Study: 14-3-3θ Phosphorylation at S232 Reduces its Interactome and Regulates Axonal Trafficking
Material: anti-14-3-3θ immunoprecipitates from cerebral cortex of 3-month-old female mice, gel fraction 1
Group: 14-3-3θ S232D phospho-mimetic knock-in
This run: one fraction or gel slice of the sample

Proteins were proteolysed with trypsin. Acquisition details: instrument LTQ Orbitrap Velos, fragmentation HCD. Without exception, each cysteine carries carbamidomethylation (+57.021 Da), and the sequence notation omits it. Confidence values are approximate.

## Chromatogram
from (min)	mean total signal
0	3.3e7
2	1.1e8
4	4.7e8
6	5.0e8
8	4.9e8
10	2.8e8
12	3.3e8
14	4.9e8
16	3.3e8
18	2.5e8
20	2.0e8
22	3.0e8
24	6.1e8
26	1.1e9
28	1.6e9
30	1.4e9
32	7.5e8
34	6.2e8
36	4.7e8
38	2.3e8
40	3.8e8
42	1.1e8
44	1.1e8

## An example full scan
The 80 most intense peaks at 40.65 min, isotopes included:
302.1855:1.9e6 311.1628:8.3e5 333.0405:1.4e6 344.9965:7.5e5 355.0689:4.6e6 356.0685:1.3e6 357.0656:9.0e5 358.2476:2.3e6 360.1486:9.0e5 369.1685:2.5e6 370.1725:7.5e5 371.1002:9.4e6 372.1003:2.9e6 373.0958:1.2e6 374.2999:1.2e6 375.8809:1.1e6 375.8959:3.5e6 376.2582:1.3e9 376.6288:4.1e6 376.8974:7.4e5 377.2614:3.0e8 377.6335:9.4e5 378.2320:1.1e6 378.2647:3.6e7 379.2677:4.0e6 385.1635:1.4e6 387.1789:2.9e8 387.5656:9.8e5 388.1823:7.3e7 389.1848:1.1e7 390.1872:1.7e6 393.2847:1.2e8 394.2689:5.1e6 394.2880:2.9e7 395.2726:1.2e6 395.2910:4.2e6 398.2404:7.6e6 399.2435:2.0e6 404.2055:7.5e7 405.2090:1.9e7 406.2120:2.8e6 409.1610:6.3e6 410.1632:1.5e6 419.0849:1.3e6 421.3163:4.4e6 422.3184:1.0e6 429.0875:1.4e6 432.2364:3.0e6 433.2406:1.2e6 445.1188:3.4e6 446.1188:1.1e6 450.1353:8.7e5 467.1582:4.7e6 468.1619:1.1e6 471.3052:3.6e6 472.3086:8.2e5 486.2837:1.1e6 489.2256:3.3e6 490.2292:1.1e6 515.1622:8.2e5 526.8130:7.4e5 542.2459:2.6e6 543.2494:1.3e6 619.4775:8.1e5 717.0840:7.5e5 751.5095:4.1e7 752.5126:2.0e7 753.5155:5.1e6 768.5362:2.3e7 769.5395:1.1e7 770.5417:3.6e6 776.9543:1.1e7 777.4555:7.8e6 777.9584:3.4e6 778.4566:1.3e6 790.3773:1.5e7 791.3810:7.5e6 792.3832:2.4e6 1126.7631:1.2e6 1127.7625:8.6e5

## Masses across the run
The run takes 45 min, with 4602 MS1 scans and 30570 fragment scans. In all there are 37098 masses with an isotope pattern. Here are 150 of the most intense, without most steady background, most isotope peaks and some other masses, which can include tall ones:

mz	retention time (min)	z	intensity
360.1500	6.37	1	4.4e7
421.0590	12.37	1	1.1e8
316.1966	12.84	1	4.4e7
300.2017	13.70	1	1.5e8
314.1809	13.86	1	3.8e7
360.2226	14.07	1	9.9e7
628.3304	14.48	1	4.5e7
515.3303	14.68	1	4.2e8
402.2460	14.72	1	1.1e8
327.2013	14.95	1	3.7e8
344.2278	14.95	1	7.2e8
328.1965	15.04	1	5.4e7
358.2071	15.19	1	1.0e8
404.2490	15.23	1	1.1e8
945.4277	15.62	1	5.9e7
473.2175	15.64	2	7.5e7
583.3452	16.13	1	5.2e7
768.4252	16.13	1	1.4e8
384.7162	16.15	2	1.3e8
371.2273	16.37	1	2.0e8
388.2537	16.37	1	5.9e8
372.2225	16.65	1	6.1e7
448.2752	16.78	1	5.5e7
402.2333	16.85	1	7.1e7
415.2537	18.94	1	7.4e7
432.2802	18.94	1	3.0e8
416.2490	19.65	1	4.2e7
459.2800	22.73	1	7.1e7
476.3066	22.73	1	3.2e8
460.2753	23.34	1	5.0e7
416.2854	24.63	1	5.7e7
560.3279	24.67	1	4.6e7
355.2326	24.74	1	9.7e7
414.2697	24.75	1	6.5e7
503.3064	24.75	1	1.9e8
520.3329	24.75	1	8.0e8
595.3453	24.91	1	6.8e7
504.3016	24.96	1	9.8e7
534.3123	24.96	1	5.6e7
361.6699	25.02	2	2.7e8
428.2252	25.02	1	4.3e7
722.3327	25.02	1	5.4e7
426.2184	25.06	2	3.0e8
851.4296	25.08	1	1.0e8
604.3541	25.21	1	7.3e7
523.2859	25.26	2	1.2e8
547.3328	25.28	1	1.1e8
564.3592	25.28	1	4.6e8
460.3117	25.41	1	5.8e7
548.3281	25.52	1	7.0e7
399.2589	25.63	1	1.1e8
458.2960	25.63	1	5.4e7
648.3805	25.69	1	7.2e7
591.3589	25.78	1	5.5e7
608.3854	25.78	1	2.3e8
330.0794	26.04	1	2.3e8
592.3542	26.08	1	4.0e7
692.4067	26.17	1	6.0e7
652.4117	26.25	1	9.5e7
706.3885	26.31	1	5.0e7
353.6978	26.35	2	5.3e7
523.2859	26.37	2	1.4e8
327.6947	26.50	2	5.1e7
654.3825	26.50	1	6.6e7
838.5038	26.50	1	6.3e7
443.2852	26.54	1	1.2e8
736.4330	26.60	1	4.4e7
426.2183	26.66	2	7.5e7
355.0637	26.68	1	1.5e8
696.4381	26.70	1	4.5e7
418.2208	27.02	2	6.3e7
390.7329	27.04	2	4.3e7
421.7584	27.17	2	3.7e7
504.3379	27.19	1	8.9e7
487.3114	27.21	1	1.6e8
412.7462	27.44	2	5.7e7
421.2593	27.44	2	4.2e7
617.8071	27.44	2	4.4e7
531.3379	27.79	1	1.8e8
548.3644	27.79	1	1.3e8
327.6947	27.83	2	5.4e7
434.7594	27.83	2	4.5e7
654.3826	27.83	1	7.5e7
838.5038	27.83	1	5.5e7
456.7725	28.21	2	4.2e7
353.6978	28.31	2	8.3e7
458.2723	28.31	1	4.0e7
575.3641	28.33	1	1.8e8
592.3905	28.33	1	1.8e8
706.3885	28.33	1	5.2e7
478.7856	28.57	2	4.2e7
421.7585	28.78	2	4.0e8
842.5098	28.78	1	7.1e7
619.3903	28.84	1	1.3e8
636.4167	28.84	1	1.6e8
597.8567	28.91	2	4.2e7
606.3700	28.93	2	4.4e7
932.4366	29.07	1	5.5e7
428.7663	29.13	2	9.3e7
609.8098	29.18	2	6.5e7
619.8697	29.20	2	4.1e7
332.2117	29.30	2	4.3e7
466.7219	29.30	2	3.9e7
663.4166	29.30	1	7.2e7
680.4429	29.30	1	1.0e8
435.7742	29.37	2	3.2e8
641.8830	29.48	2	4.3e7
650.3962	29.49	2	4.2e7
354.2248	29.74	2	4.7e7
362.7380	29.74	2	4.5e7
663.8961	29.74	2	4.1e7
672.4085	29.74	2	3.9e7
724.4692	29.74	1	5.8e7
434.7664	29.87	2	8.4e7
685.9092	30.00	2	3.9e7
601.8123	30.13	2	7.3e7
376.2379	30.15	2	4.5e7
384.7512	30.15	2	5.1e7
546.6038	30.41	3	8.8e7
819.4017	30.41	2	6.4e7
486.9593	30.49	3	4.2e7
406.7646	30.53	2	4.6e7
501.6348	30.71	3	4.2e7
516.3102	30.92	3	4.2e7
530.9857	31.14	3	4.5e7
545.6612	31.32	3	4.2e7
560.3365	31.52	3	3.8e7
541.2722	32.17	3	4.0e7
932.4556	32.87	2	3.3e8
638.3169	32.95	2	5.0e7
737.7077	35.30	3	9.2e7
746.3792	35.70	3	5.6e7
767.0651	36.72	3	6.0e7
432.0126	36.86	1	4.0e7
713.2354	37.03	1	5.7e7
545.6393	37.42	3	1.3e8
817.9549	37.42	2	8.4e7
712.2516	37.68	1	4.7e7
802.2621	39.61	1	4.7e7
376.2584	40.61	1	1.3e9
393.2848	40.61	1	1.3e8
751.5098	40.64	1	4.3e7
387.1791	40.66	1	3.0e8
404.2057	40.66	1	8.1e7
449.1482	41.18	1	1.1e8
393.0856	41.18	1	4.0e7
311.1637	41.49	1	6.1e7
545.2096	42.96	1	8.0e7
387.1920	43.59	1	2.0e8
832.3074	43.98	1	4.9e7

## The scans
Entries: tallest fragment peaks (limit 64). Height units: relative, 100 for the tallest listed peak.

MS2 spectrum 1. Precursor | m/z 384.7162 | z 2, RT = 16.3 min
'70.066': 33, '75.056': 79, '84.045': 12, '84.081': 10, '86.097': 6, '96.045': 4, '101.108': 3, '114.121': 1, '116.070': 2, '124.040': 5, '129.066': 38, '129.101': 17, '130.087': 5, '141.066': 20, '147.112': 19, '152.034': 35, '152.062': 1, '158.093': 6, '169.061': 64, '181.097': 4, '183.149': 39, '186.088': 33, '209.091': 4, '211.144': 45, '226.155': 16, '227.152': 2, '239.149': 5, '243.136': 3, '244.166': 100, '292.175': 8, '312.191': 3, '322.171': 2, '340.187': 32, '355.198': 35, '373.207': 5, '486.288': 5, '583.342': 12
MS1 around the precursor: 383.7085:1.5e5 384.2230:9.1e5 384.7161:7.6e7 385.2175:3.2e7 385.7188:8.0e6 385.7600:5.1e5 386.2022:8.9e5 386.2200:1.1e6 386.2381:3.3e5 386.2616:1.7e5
Top candidate: GQPLEPK (prob. 0.99)
Explained peaks:
147.11  y1
244.17  y2
373.21  y3
486.29  y4
583.34  y5
292.18  y5++
186.09  b2
129.10  y1-H2O
130.09  y1-NH3
226.16  y2-H2O
355.20  y3-H2O
169.06  b2-NH3
158.09  a2
183.15  PL-CO internal
211.14  PL internal
243.14  LE internal
340.19  PLE internal
70.07  Imm-P
84.05  Imm-E-H2O
84.08  Imm-K-NH3
86.10  Imm-L/I
101.11  Imm-K

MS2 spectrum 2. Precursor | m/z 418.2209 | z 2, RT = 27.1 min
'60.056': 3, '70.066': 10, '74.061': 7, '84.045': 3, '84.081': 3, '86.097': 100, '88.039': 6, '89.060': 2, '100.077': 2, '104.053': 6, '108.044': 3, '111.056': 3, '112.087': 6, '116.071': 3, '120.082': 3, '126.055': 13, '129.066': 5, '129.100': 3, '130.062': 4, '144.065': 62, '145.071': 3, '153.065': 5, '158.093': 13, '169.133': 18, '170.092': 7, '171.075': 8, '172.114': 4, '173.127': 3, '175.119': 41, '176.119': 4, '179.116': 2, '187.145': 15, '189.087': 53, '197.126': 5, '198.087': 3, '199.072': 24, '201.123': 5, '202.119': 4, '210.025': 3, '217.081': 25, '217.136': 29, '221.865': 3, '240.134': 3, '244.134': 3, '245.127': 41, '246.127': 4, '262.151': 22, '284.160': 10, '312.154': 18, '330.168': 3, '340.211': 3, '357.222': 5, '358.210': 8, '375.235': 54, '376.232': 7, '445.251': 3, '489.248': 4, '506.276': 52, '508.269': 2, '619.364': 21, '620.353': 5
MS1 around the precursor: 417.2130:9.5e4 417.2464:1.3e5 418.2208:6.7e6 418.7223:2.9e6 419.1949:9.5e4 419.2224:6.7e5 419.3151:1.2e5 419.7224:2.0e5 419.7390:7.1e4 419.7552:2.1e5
Top candidate: DTLMISR (prob. 0.95)
Explained peaks:
175.12  y1
262.15  y2
375.24  y3
506.28  y4
619.36  y5
217.08  b2
330.17  b3
158.09  y1-NH3
245.13  y2-NH3
357.22  y3-H2O
358.21  y3-NH3
489.25  y4-NH3
199.07  b2-H2O
312.15  b3-H2O
88.04  a1
189.09  a2
173.13  IS-CO internal
201.12  IS internal
445.25  LMIS internal
74.06  Imm-T
86.10  Imm-L/I
104.05  Imm-M
112.09  Imm-R-NH3

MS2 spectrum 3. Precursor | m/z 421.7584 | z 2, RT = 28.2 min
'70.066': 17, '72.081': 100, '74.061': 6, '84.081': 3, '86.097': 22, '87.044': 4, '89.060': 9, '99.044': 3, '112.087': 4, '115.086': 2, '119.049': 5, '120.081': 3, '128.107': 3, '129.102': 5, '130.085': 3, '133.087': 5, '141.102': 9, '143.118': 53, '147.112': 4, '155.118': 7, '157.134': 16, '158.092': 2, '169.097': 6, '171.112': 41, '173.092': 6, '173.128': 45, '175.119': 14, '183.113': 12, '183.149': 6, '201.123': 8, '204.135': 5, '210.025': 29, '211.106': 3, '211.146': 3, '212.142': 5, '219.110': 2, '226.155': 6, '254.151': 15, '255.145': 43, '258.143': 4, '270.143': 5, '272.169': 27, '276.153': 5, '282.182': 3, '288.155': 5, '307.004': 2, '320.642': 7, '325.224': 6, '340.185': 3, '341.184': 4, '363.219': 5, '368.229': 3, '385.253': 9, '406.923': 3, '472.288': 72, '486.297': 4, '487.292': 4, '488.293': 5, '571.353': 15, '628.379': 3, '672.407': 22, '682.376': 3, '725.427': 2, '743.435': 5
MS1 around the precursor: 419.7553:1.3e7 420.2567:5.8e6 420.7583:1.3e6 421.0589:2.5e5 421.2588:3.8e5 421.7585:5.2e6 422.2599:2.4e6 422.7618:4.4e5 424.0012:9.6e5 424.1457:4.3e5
Top candidate: VATVSLPR (prob. 0.99)
Explained peaks:
175.12  y1
272.17  y2
385.25  y3
472.29  y4
672.41  y6
743.44  y7
171.11  b2
571.35  b6
158.09  y1-NH3
255.15  y2-NH3
368.23  y3-NH3
725.43  y7-H2O
363.22  y7-H2O++
254.15  b3-H2O
143.12  a2
173.09  AT internal
173.13  TV-CO internal
183.11  TV-H2O internal
183.15  LP-CO internal
201.12  TV internal
211.15  LP internal
270.14  TVS-H2O internal
288.16  TVS internal
70.07  Imm-P
72.08  Imm-V
74.06  Imm-T
86.10  Imm-L/I
112.09  Imm-R-NH3

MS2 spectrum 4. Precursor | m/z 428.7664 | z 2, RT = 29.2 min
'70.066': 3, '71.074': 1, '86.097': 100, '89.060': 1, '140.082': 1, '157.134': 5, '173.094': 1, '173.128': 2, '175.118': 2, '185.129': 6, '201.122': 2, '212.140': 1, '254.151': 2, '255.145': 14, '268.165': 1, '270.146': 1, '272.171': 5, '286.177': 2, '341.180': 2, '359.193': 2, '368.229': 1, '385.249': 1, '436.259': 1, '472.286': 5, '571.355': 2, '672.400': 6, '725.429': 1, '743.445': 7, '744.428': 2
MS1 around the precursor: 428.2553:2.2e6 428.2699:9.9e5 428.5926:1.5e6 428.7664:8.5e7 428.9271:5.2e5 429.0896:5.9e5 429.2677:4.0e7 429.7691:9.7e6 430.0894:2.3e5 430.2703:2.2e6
Top candidate: VTIASLPR (prob. 0.95)
Explained peaks:
175.12  y1
272.17  y2
201.12  b2
385.25  b4
472.29  b5
255.15  y2-NH3
368.23  y3-NH3
173.13  a2
157.13  IA-CO internal
185.13  IA internal
268.17  TIA-H2O internal
286.18  TIA internal
70.07  Imm-P
86.10  Imm-L/I

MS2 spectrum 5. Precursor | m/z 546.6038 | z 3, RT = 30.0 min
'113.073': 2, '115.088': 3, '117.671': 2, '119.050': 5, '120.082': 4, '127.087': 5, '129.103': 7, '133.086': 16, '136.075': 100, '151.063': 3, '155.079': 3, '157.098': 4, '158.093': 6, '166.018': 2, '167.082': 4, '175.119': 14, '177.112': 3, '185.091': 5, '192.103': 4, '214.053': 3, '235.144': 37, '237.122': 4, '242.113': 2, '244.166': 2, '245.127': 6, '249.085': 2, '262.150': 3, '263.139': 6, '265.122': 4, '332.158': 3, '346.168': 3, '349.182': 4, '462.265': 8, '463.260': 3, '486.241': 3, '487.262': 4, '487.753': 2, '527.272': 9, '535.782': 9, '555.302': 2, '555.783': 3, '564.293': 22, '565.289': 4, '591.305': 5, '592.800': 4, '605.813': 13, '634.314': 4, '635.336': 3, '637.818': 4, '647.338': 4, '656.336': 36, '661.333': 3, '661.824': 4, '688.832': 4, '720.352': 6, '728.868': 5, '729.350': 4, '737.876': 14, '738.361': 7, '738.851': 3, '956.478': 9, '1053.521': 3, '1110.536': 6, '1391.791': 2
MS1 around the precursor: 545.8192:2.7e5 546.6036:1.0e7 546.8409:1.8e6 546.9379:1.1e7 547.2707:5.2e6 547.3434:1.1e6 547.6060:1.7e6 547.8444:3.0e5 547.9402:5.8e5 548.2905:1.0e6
Top candidate: VYTM[Oxidation]GPPREELSSR (prob. 0.99)
Explained peaks:
175.12  y1
262.15  y2
349.18  y3
462.27  y4
591.31  y5
720.35  y6
487.26  y8++
535.78  y9++
564.29  y10++
637.82  y11++
263.14  b2
688.83  b12++
158.09  y1-NH3
332.16  y3-NH3
956.48  y8-NH3
1053.52  y9-NH3
527.27  y9-NH3++
1110.54  y10-NH3
555.78  y10-NH3++
605.81  y11-CH4SO++
245.13  b2-H2O
235.14  a2
136.08  Imm-Y

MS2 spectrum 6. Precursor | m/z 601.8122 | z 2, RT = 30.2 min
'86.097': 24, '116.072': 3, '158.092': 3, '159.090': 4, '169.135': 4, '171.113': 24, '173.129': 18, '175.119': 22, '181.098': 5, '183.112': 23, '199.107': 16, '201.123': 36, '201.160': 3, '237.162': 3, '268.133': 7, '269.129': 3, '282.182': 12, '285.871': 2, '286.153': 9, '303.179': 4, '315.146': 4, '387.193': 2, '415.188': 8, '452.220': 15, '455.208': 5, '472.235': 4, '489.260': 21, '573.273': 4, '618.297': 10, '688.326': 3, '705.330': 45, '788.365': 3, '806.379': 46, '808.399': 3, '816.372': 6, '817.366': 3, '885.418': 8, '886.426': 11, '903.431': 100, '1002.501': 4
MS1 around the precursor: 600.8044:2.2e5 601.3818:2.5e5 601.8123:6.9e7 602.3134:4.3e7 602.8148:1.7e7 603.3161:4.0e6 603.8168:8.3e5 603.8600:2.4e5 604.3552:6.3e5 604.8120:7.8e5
Top candidate: LSVPTSEWQR (prob. 0.99)
Explained peaks:
175.12  y1
303.18  y2
489.26  y3
618.30  y4
705.33  y5
806.38  y6
903.43  y7
452.22  y7++
1002.50  y8
201.12  b2
158.09  y1-NH3
286.15  y2-NH3
472.24  y3-NH3
788.37  y6-H2O
885.42  y7-H2O
183.11  b2-H2O
282.18  b3-H2O
173.13  a2
171.11  PT-CO internal
181.10  PT-H2O internal
199.11  PT internal
315.15  WQ internal
86.10  Imm-L/I
159.09  Imm-W

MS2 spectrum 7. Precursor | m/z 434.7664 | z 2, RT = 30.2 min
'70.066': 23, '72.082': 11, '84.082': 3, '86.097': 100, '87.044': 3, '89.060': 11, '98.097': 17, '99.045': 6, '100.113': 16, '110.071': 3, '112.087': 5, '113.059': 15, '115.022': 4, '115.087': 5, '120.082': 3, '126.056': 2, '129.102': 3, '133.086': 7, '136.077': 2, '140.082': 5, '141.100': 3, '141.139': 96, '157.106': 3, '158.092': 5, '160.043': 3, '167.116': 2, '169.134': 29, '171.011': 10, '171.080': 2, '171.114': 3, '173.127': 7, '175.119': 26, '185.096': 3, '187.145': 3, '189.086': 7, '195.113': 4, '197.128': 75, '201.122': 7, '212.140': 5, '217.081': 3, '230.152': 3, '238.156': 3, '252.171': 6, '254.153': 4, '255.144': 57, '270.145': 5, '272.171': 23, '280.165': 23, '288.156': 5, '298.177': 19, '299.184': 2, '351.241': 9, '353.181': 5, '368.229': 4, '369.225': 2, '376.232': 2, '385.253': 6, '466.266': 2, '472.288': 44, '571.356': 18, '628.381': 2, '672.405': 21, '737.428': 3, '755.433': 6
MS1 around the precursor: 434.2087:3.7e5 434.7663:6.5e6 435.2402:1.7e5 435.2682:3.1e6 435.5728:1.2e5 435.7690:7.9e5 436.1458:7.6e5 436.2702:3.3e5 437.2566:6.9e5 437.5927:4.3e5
Top candidate: LSPVISPR (prob. 0.65); or LSPVSIPR (prob. 0.30)
Explained peaks for the first candidate:
175.12  y1
272.17  y2
472.29  y4
571.36  y5
755.43  y7
201.12  b2
298.18  b3
158.09  y1-NH3
255.14  y2-NH3
737.43  y7-H2O
369.23  y7-H2O++
280.17  b3-H2O
173.13  a2
169.13  PV-CO internal
197.13  PV internal
70.07  Imm-P
72.08  Imm-V
86.10  Imm-L/I
112.09  Imm-R-NH3

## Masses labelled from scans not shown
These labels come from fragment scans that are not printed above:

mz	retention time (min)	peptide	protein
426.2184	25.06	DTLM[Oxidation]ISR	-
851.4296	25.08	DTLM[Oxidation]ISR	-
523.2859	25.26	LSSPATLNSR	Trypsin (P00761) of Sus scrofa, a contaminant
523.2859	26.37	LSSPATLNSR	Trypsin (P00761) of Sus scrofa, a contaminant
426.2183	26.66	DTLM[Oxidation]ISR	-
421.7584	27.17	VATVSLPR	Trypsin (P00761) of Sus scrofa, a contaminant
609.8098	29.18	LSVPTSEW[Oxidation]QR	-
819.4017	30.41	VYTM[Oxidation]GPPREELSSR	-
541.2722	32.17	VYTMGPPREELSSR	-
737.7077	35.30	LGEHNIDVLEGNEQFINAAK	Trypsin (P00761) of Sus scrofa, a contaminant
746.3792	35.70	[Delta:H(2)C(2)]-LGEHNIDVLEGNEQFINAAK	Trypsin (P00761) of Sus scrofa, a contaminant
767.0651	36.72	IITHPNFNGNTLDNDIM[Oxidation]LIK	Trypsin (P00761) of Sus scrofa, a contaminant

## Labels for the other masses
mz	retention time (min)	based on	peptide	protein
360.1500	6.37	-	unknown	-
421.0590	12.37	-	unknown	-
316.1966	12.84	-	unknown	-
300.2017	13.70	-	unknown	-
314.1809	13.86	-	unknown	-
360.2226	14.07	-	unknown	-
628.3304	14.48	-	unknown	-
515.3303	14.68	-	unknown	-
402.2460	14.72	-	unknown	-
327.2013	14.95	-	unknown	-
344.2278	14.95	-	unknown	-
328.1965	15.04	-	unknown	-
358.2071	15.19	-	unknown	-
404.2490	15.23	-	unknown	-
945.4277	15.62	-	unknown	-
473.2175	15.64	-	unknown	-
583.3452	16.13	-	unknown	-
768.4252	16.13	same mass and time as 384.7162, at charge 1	GQPLEPK	-
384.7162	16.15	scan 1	GQPLEPK	-
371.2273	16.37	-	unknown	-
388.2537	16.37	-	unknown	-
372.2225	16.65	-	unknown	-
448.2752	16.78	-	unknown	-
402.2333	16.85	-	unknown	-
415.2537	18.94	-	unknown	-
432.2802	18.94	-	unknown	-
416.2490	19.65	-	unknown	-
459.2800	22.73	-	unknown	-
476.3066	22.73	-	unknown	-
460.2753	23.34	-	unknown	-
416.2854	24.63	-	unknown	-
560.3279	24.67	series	likely a PEG-type polymer or detergent, one of a series with steps of C2H4O	-
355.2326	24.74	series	likely a PEG-type polymer or detergent, one of a series with steps of C2H4O	-
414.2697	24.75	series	likely a PEG-type polymer or detergent, one of a series with steps of C2H4O	-
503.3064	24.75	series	likely a PEG-type polymer or detergent, one of a series with steps of C2H4O	-
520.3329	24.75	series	likely a PEG-type polymer or detergent, one of a series with steps of C2H4O	-
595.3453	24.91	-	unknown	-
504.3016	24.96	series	likely a PEG-type polymer or detergent, one of a series with steps of C2H4O	-
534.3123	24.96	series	likely a PEG-type polymer or detergent, one of a series with steps of C2H4O	-
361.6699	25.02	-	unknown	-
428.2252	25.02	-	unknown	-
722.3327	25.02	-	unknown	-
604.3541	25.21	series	likely a PEG-type polymer or detergent, one of a series with steps of C2H4O	-
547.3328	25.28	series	likely a PEG-type polymer or detergent, one of a series with steps of C2H4O	-
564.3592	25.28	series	likely a PEG-type polymer or detergent, one of a series with steps of C2H4O	-
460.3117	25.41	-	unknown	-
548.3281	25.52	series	likely a PEG-type polymer or detergent, one of a series with steps of C2H4O	-
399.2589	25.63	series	likely a PEG-type polymer or detergent, one of a series with steps of C2H4O	-
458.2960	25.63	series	likely a PEG-type polymer or detergent, one of a series with steps of C2H4O	-
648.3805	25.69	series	likely a PEG-type polymer or detergent, one of a series with steps of C2H4O	-
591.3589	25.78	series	likely a PEG-type polymer or detergent, one of a series with steps of C2H4O	-
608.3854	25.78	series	likely a PEG-type polymer or detergent, one of a series with steps of C2H4O	-
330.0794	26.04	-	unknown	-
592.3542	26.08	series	likely a PEG-type polymer or detergent, one of a series with steps of C2H4O	-
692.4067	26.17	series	likely a PEG-type polymer or detergent, one of a series with steps of C2H4O	-
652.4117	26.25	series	likely a PEG-type polymer or detergent, one of a series with steps of C2H4O	-
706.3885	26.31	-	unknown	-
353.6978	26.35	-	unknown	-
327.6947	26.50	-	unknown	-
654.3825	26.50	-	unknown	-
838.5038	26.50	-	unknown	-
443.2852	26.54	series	likely a PEG-type polymer or detergent, one of a series with steps of C2H4O	-
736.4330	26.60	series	likely a PEG-type polymer or detergent, one of a series with steps of C2H4O	-
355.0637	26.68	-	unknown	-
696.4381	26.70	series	likely a PEG-type polymer or detergent, one of a series with steps of C2H4O	-
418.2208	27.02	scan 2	DTLMISR	-
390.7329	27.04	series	likely a PEG-type polymer or detergent, one of a series with steps of C2H4O	-
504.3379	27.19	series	likely a PEG-type polymer or detergent, one of a series with steps of C2H4O	-
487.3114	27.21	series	likely a PEG-type polymer or detergent, one of a series with steps of C2H4O	-
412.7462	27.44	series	likely a PEG-type polymer or detergent, one of a series with steps of C2H4O	-
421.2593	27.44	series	likely a PEG-type polymer or detergent, one of a series with steps of C2H4O	-
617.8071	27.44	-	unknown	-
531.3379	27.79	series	likely a PEG-type polymer or detergent, one of a series with steps of C2H4O	-
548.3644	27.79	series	likely a PEG-type polymer or detergent, one of a series with steps of C2H4O	-
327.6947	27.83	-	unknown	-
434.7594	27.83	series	likely a PEG-type polymer or detergent, one of a series with steps of C2H4O	-
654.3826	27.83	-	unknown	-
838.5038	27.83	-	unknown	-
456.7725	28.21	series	likely a PEG-type polymer or detergent, one of a series with steps of C2H4O	-
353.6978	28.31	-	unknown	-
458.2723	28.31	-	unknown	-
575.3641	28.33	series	likely a PEG-type polymer or detergent, one of a series with steps of C2H4O	-
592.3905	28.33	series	likely a PEG-type polymer or detergent, one of a series with steps of C2H4O	-
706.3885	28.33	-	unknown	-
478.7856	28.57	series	likely a PEG-type polymer or detergent, one of a series with steps of C2H4O	-
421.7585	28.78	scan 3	VATVSLPR	Trypsin (P00761) of Sus scrofa, a contaminant
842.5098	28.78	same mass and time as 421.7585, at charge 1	VATVSLPR	Trypsin (P00761) of Sus scrofa, a contaminant
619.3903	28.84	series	likely a PEG-type polymer or detergent, one of a series with steps of C2H4O	-
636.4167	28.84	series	likely a PEG-type polymer or detergent, one of a series with steps of C2H4O	-
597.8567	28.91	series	likely a PEG-type polymer or detergent, one of a series with steps of C2H4O	-
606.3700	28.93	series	likely a PEG-type polymer or detergent, one of a series with steps of C2H4O	-
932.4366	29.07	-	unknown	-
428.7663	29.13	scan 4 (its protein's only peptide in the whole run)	VTIASLPR	Irag2 (rests on one peptide)
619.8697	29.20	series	likely a PEG-type polymer or detergent, one of a series with steps of C2H4O	-
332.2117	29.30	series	likely a PEG-type polymer or detergent, one of a series with steps of C2H4O	-
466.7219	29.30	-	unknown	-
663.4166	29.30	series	likely a PEG-type polymer or detergent, one of a series with steps of C2H4O	-
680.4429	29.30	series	likely a PEG-type polymer or detergent, one of a series with steps of C2H4O	-
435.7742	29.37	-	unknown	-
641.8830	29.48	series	likely a PEG-type polymer or detergent, one of a series with steps of C2H4O	-
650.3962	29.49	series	likely a PEG-type polymer or detergent, one of a series with steps of C2H4O	-
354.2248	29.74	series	likely a PEG-type polymer or detergent, one of a series with steps of C2H4O	-
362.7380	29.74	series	likely a PEG-type polymer or detergent, one of a series with steps of C2H4O	-
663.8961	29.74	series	likely a PEG-type polymer or detergent, one of a series with steps of C2H4O	-
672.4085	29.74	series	likely a PEG-type polymer or detergent, one of a series with steps of C2H4O	-
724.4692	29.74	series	likely a PEG-type polymer or detergent, one of a series with steps of C2H4O	-
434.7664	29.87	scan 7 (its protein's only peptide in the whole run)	LSPVISPR (uncertain)	Pde4d, if the peptide is right (rests on one peptide)
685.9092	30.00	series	likely a PEG-type polymer or detergent, one of a series with steps of C2H4O	-
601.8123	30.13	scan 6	LSVPTSEWQR	-
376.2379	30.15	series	likely a PEG-type polymer or detergent, one of a series with steps of C2H4O	-
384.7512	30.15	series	likely a PEG-type polymer or detergent, one of a series with steps of C2H4O	-
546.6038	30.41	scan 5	VYTM[Oxidation]GPPREELSSR	-
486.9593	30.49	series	likely a PEG-type polymer or detergent, one of a series with steps of C2H4O	-
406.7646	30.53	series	likely a PEG-type polymer or detergent, one of a series with steps of C2H4O	-
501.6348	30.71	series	likely a PEG-type polymer or detergent, one of a series with steps of C2H4O	-
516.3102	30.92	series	likely a PEG-type polymer or detergent, one of a series with steps of C2H4O	-
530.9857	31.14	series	likely a PEG-type polymer or detergent, one of a series with steps of C2H4O	-
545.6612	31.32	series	likely a PEG-type polymer or detergent, one of a series with steps of C2H4O	-
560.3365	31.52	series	likely a PEG-type polymer or detergent, one of a series with steps of C2H4O	-
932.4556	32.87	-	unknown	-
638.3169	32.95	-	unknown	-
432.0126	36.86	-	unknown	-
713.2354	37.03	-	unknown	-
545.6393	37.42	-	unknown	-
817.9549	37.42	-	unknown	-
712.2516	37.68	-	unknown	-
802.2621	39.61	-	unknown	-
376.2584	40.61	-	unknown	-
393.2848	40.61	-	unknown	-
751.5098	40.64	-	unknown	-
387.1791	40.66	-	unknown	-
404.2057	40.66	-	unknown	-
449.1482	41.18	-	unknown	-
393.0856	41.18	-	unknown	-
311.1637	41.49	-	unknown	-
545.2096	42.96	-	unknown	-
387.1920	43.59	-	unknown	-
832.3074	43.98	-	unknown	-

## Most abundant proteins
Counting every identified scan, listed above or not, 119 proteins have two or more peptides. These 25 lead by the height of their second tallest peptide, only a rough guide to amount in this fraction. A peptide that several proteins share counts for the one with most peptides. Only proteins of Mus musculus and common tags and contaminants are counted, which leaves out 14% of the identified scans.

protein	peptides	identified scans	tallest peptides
Trypsin (P00761, Sus scrofa), a common contaminant	19	125	4.0e8 1.4e8 9.2e7
SRC kinase signaling inhibitor 1 (Srcin1, Q9QWI6)	81	277	1.2e7 1.1e7 6.0e6
Keratin, type II cytoskeletal 1 (KRT1, P04264, Homo sapiens), a common contaminant	29	86	1.2e7 1.1e7 6.8e6
Calcium/calmodulin-dependent protein kinase type II subunit alpha (Camk2a, P11798)	19	75	6.9e6 6.3e6 4.7e6
Sodium/potassium-transporting ATPase subunit alpha-3 (Atp1a3, Q6PIC6)	28	89	8.5e6 6.0e6 5.2e6
14-3-3 protein theta (Ywhaq, P68254)	6	19	4.5e6 4.1e6 2.7e6
Heat shock cognate 71 kDa protein (Hspa8, P63017)	27	69	4.7e6 4.0e6 3.7e6
Collagen alpha-1(I) chain (Col1a1, P11087)	14	31	4.7e6 3.9e6 3.5e6
Keratin, type I cytoskeletal 9 (KRT9, P35527, Homo sapiens), a common contaminant	19	45	6.4e6 3.7e6 3.5e6
Leucine-rich glioma-inactivated protein 1 (Lgi1, Q9JIA1)	13	40	5.1e6 3.7e6 3.3e6
Disintegrin and metalloproteinase domain-containing protein 22 (Adam22, Q9R1V6)	20	56	5.8e6 3.6e6 3.3e6
Immunoglobulin heavy constant gamma 2B (Ighg2b, P01867)	5	9	3.7e6 3.6e6 2.5e6
Keratin, type II cytoskeletal 2 epidermal (KRT2, P35908, Homo sapiens), a common contaminant	12	29	3.8e6 3.5e6 2.9e6
Keratin, type I cytoskeletal 10 (KRT10, P13645, Homo sapiens), a common contaminant	15	52	3.8e6 3.3e6 2.9e6
Spectrin alpha chain, non-erythrocytic 1 (Sptan1, P16546)	80	180	4.1e6 3.2e6 3.1e6
Neurofilament light polypeptide (Nefl, P08551)	24	47	3.2e6 3.0e6 2.9e6
Myosin-10 (Myh10, Q61879)	71	186	6.8e6 2.9e6 2.8e6
Alpha-actinin-1 (Actn1, Q7TPR4)	20	54	3.5e6 2.6e6 1.7e6
Dihydropyrimidinase-related protein 2 (Dpysl2, O08553)	19	61	2.5e6 2.4e6 1.5e6
Collagen alpha-2(I) chain (Col1a2, Q01149)	16	42	3.3e6 2.4e6 2.1e6
Neurofilament medium polypeptide (Nefm, P08553)	16	35	2.8e6 2.4e6 2.1e6
Spectrin beta chain, non-erythrocytic 1 (Sptbn1, Q62261)	56	120	3.4e7 2.2e6 2.0e6
Ras/Rap GTPase-activating protein SynGAP (Syngap1, F6SEU4)	20	44	2.0e6 1.8e6 1.6e6
Actin, cytoplasmic 2 (Actg1, P63260) (or a close relative)	8	19	7.0e6 1.8e6 1.2e6
Sodium/potassium-transporting ATPase subunit alpha-1 (Atp1a1, Q8VDN2)	5	7	2.0e6 1.7e6 1.2e6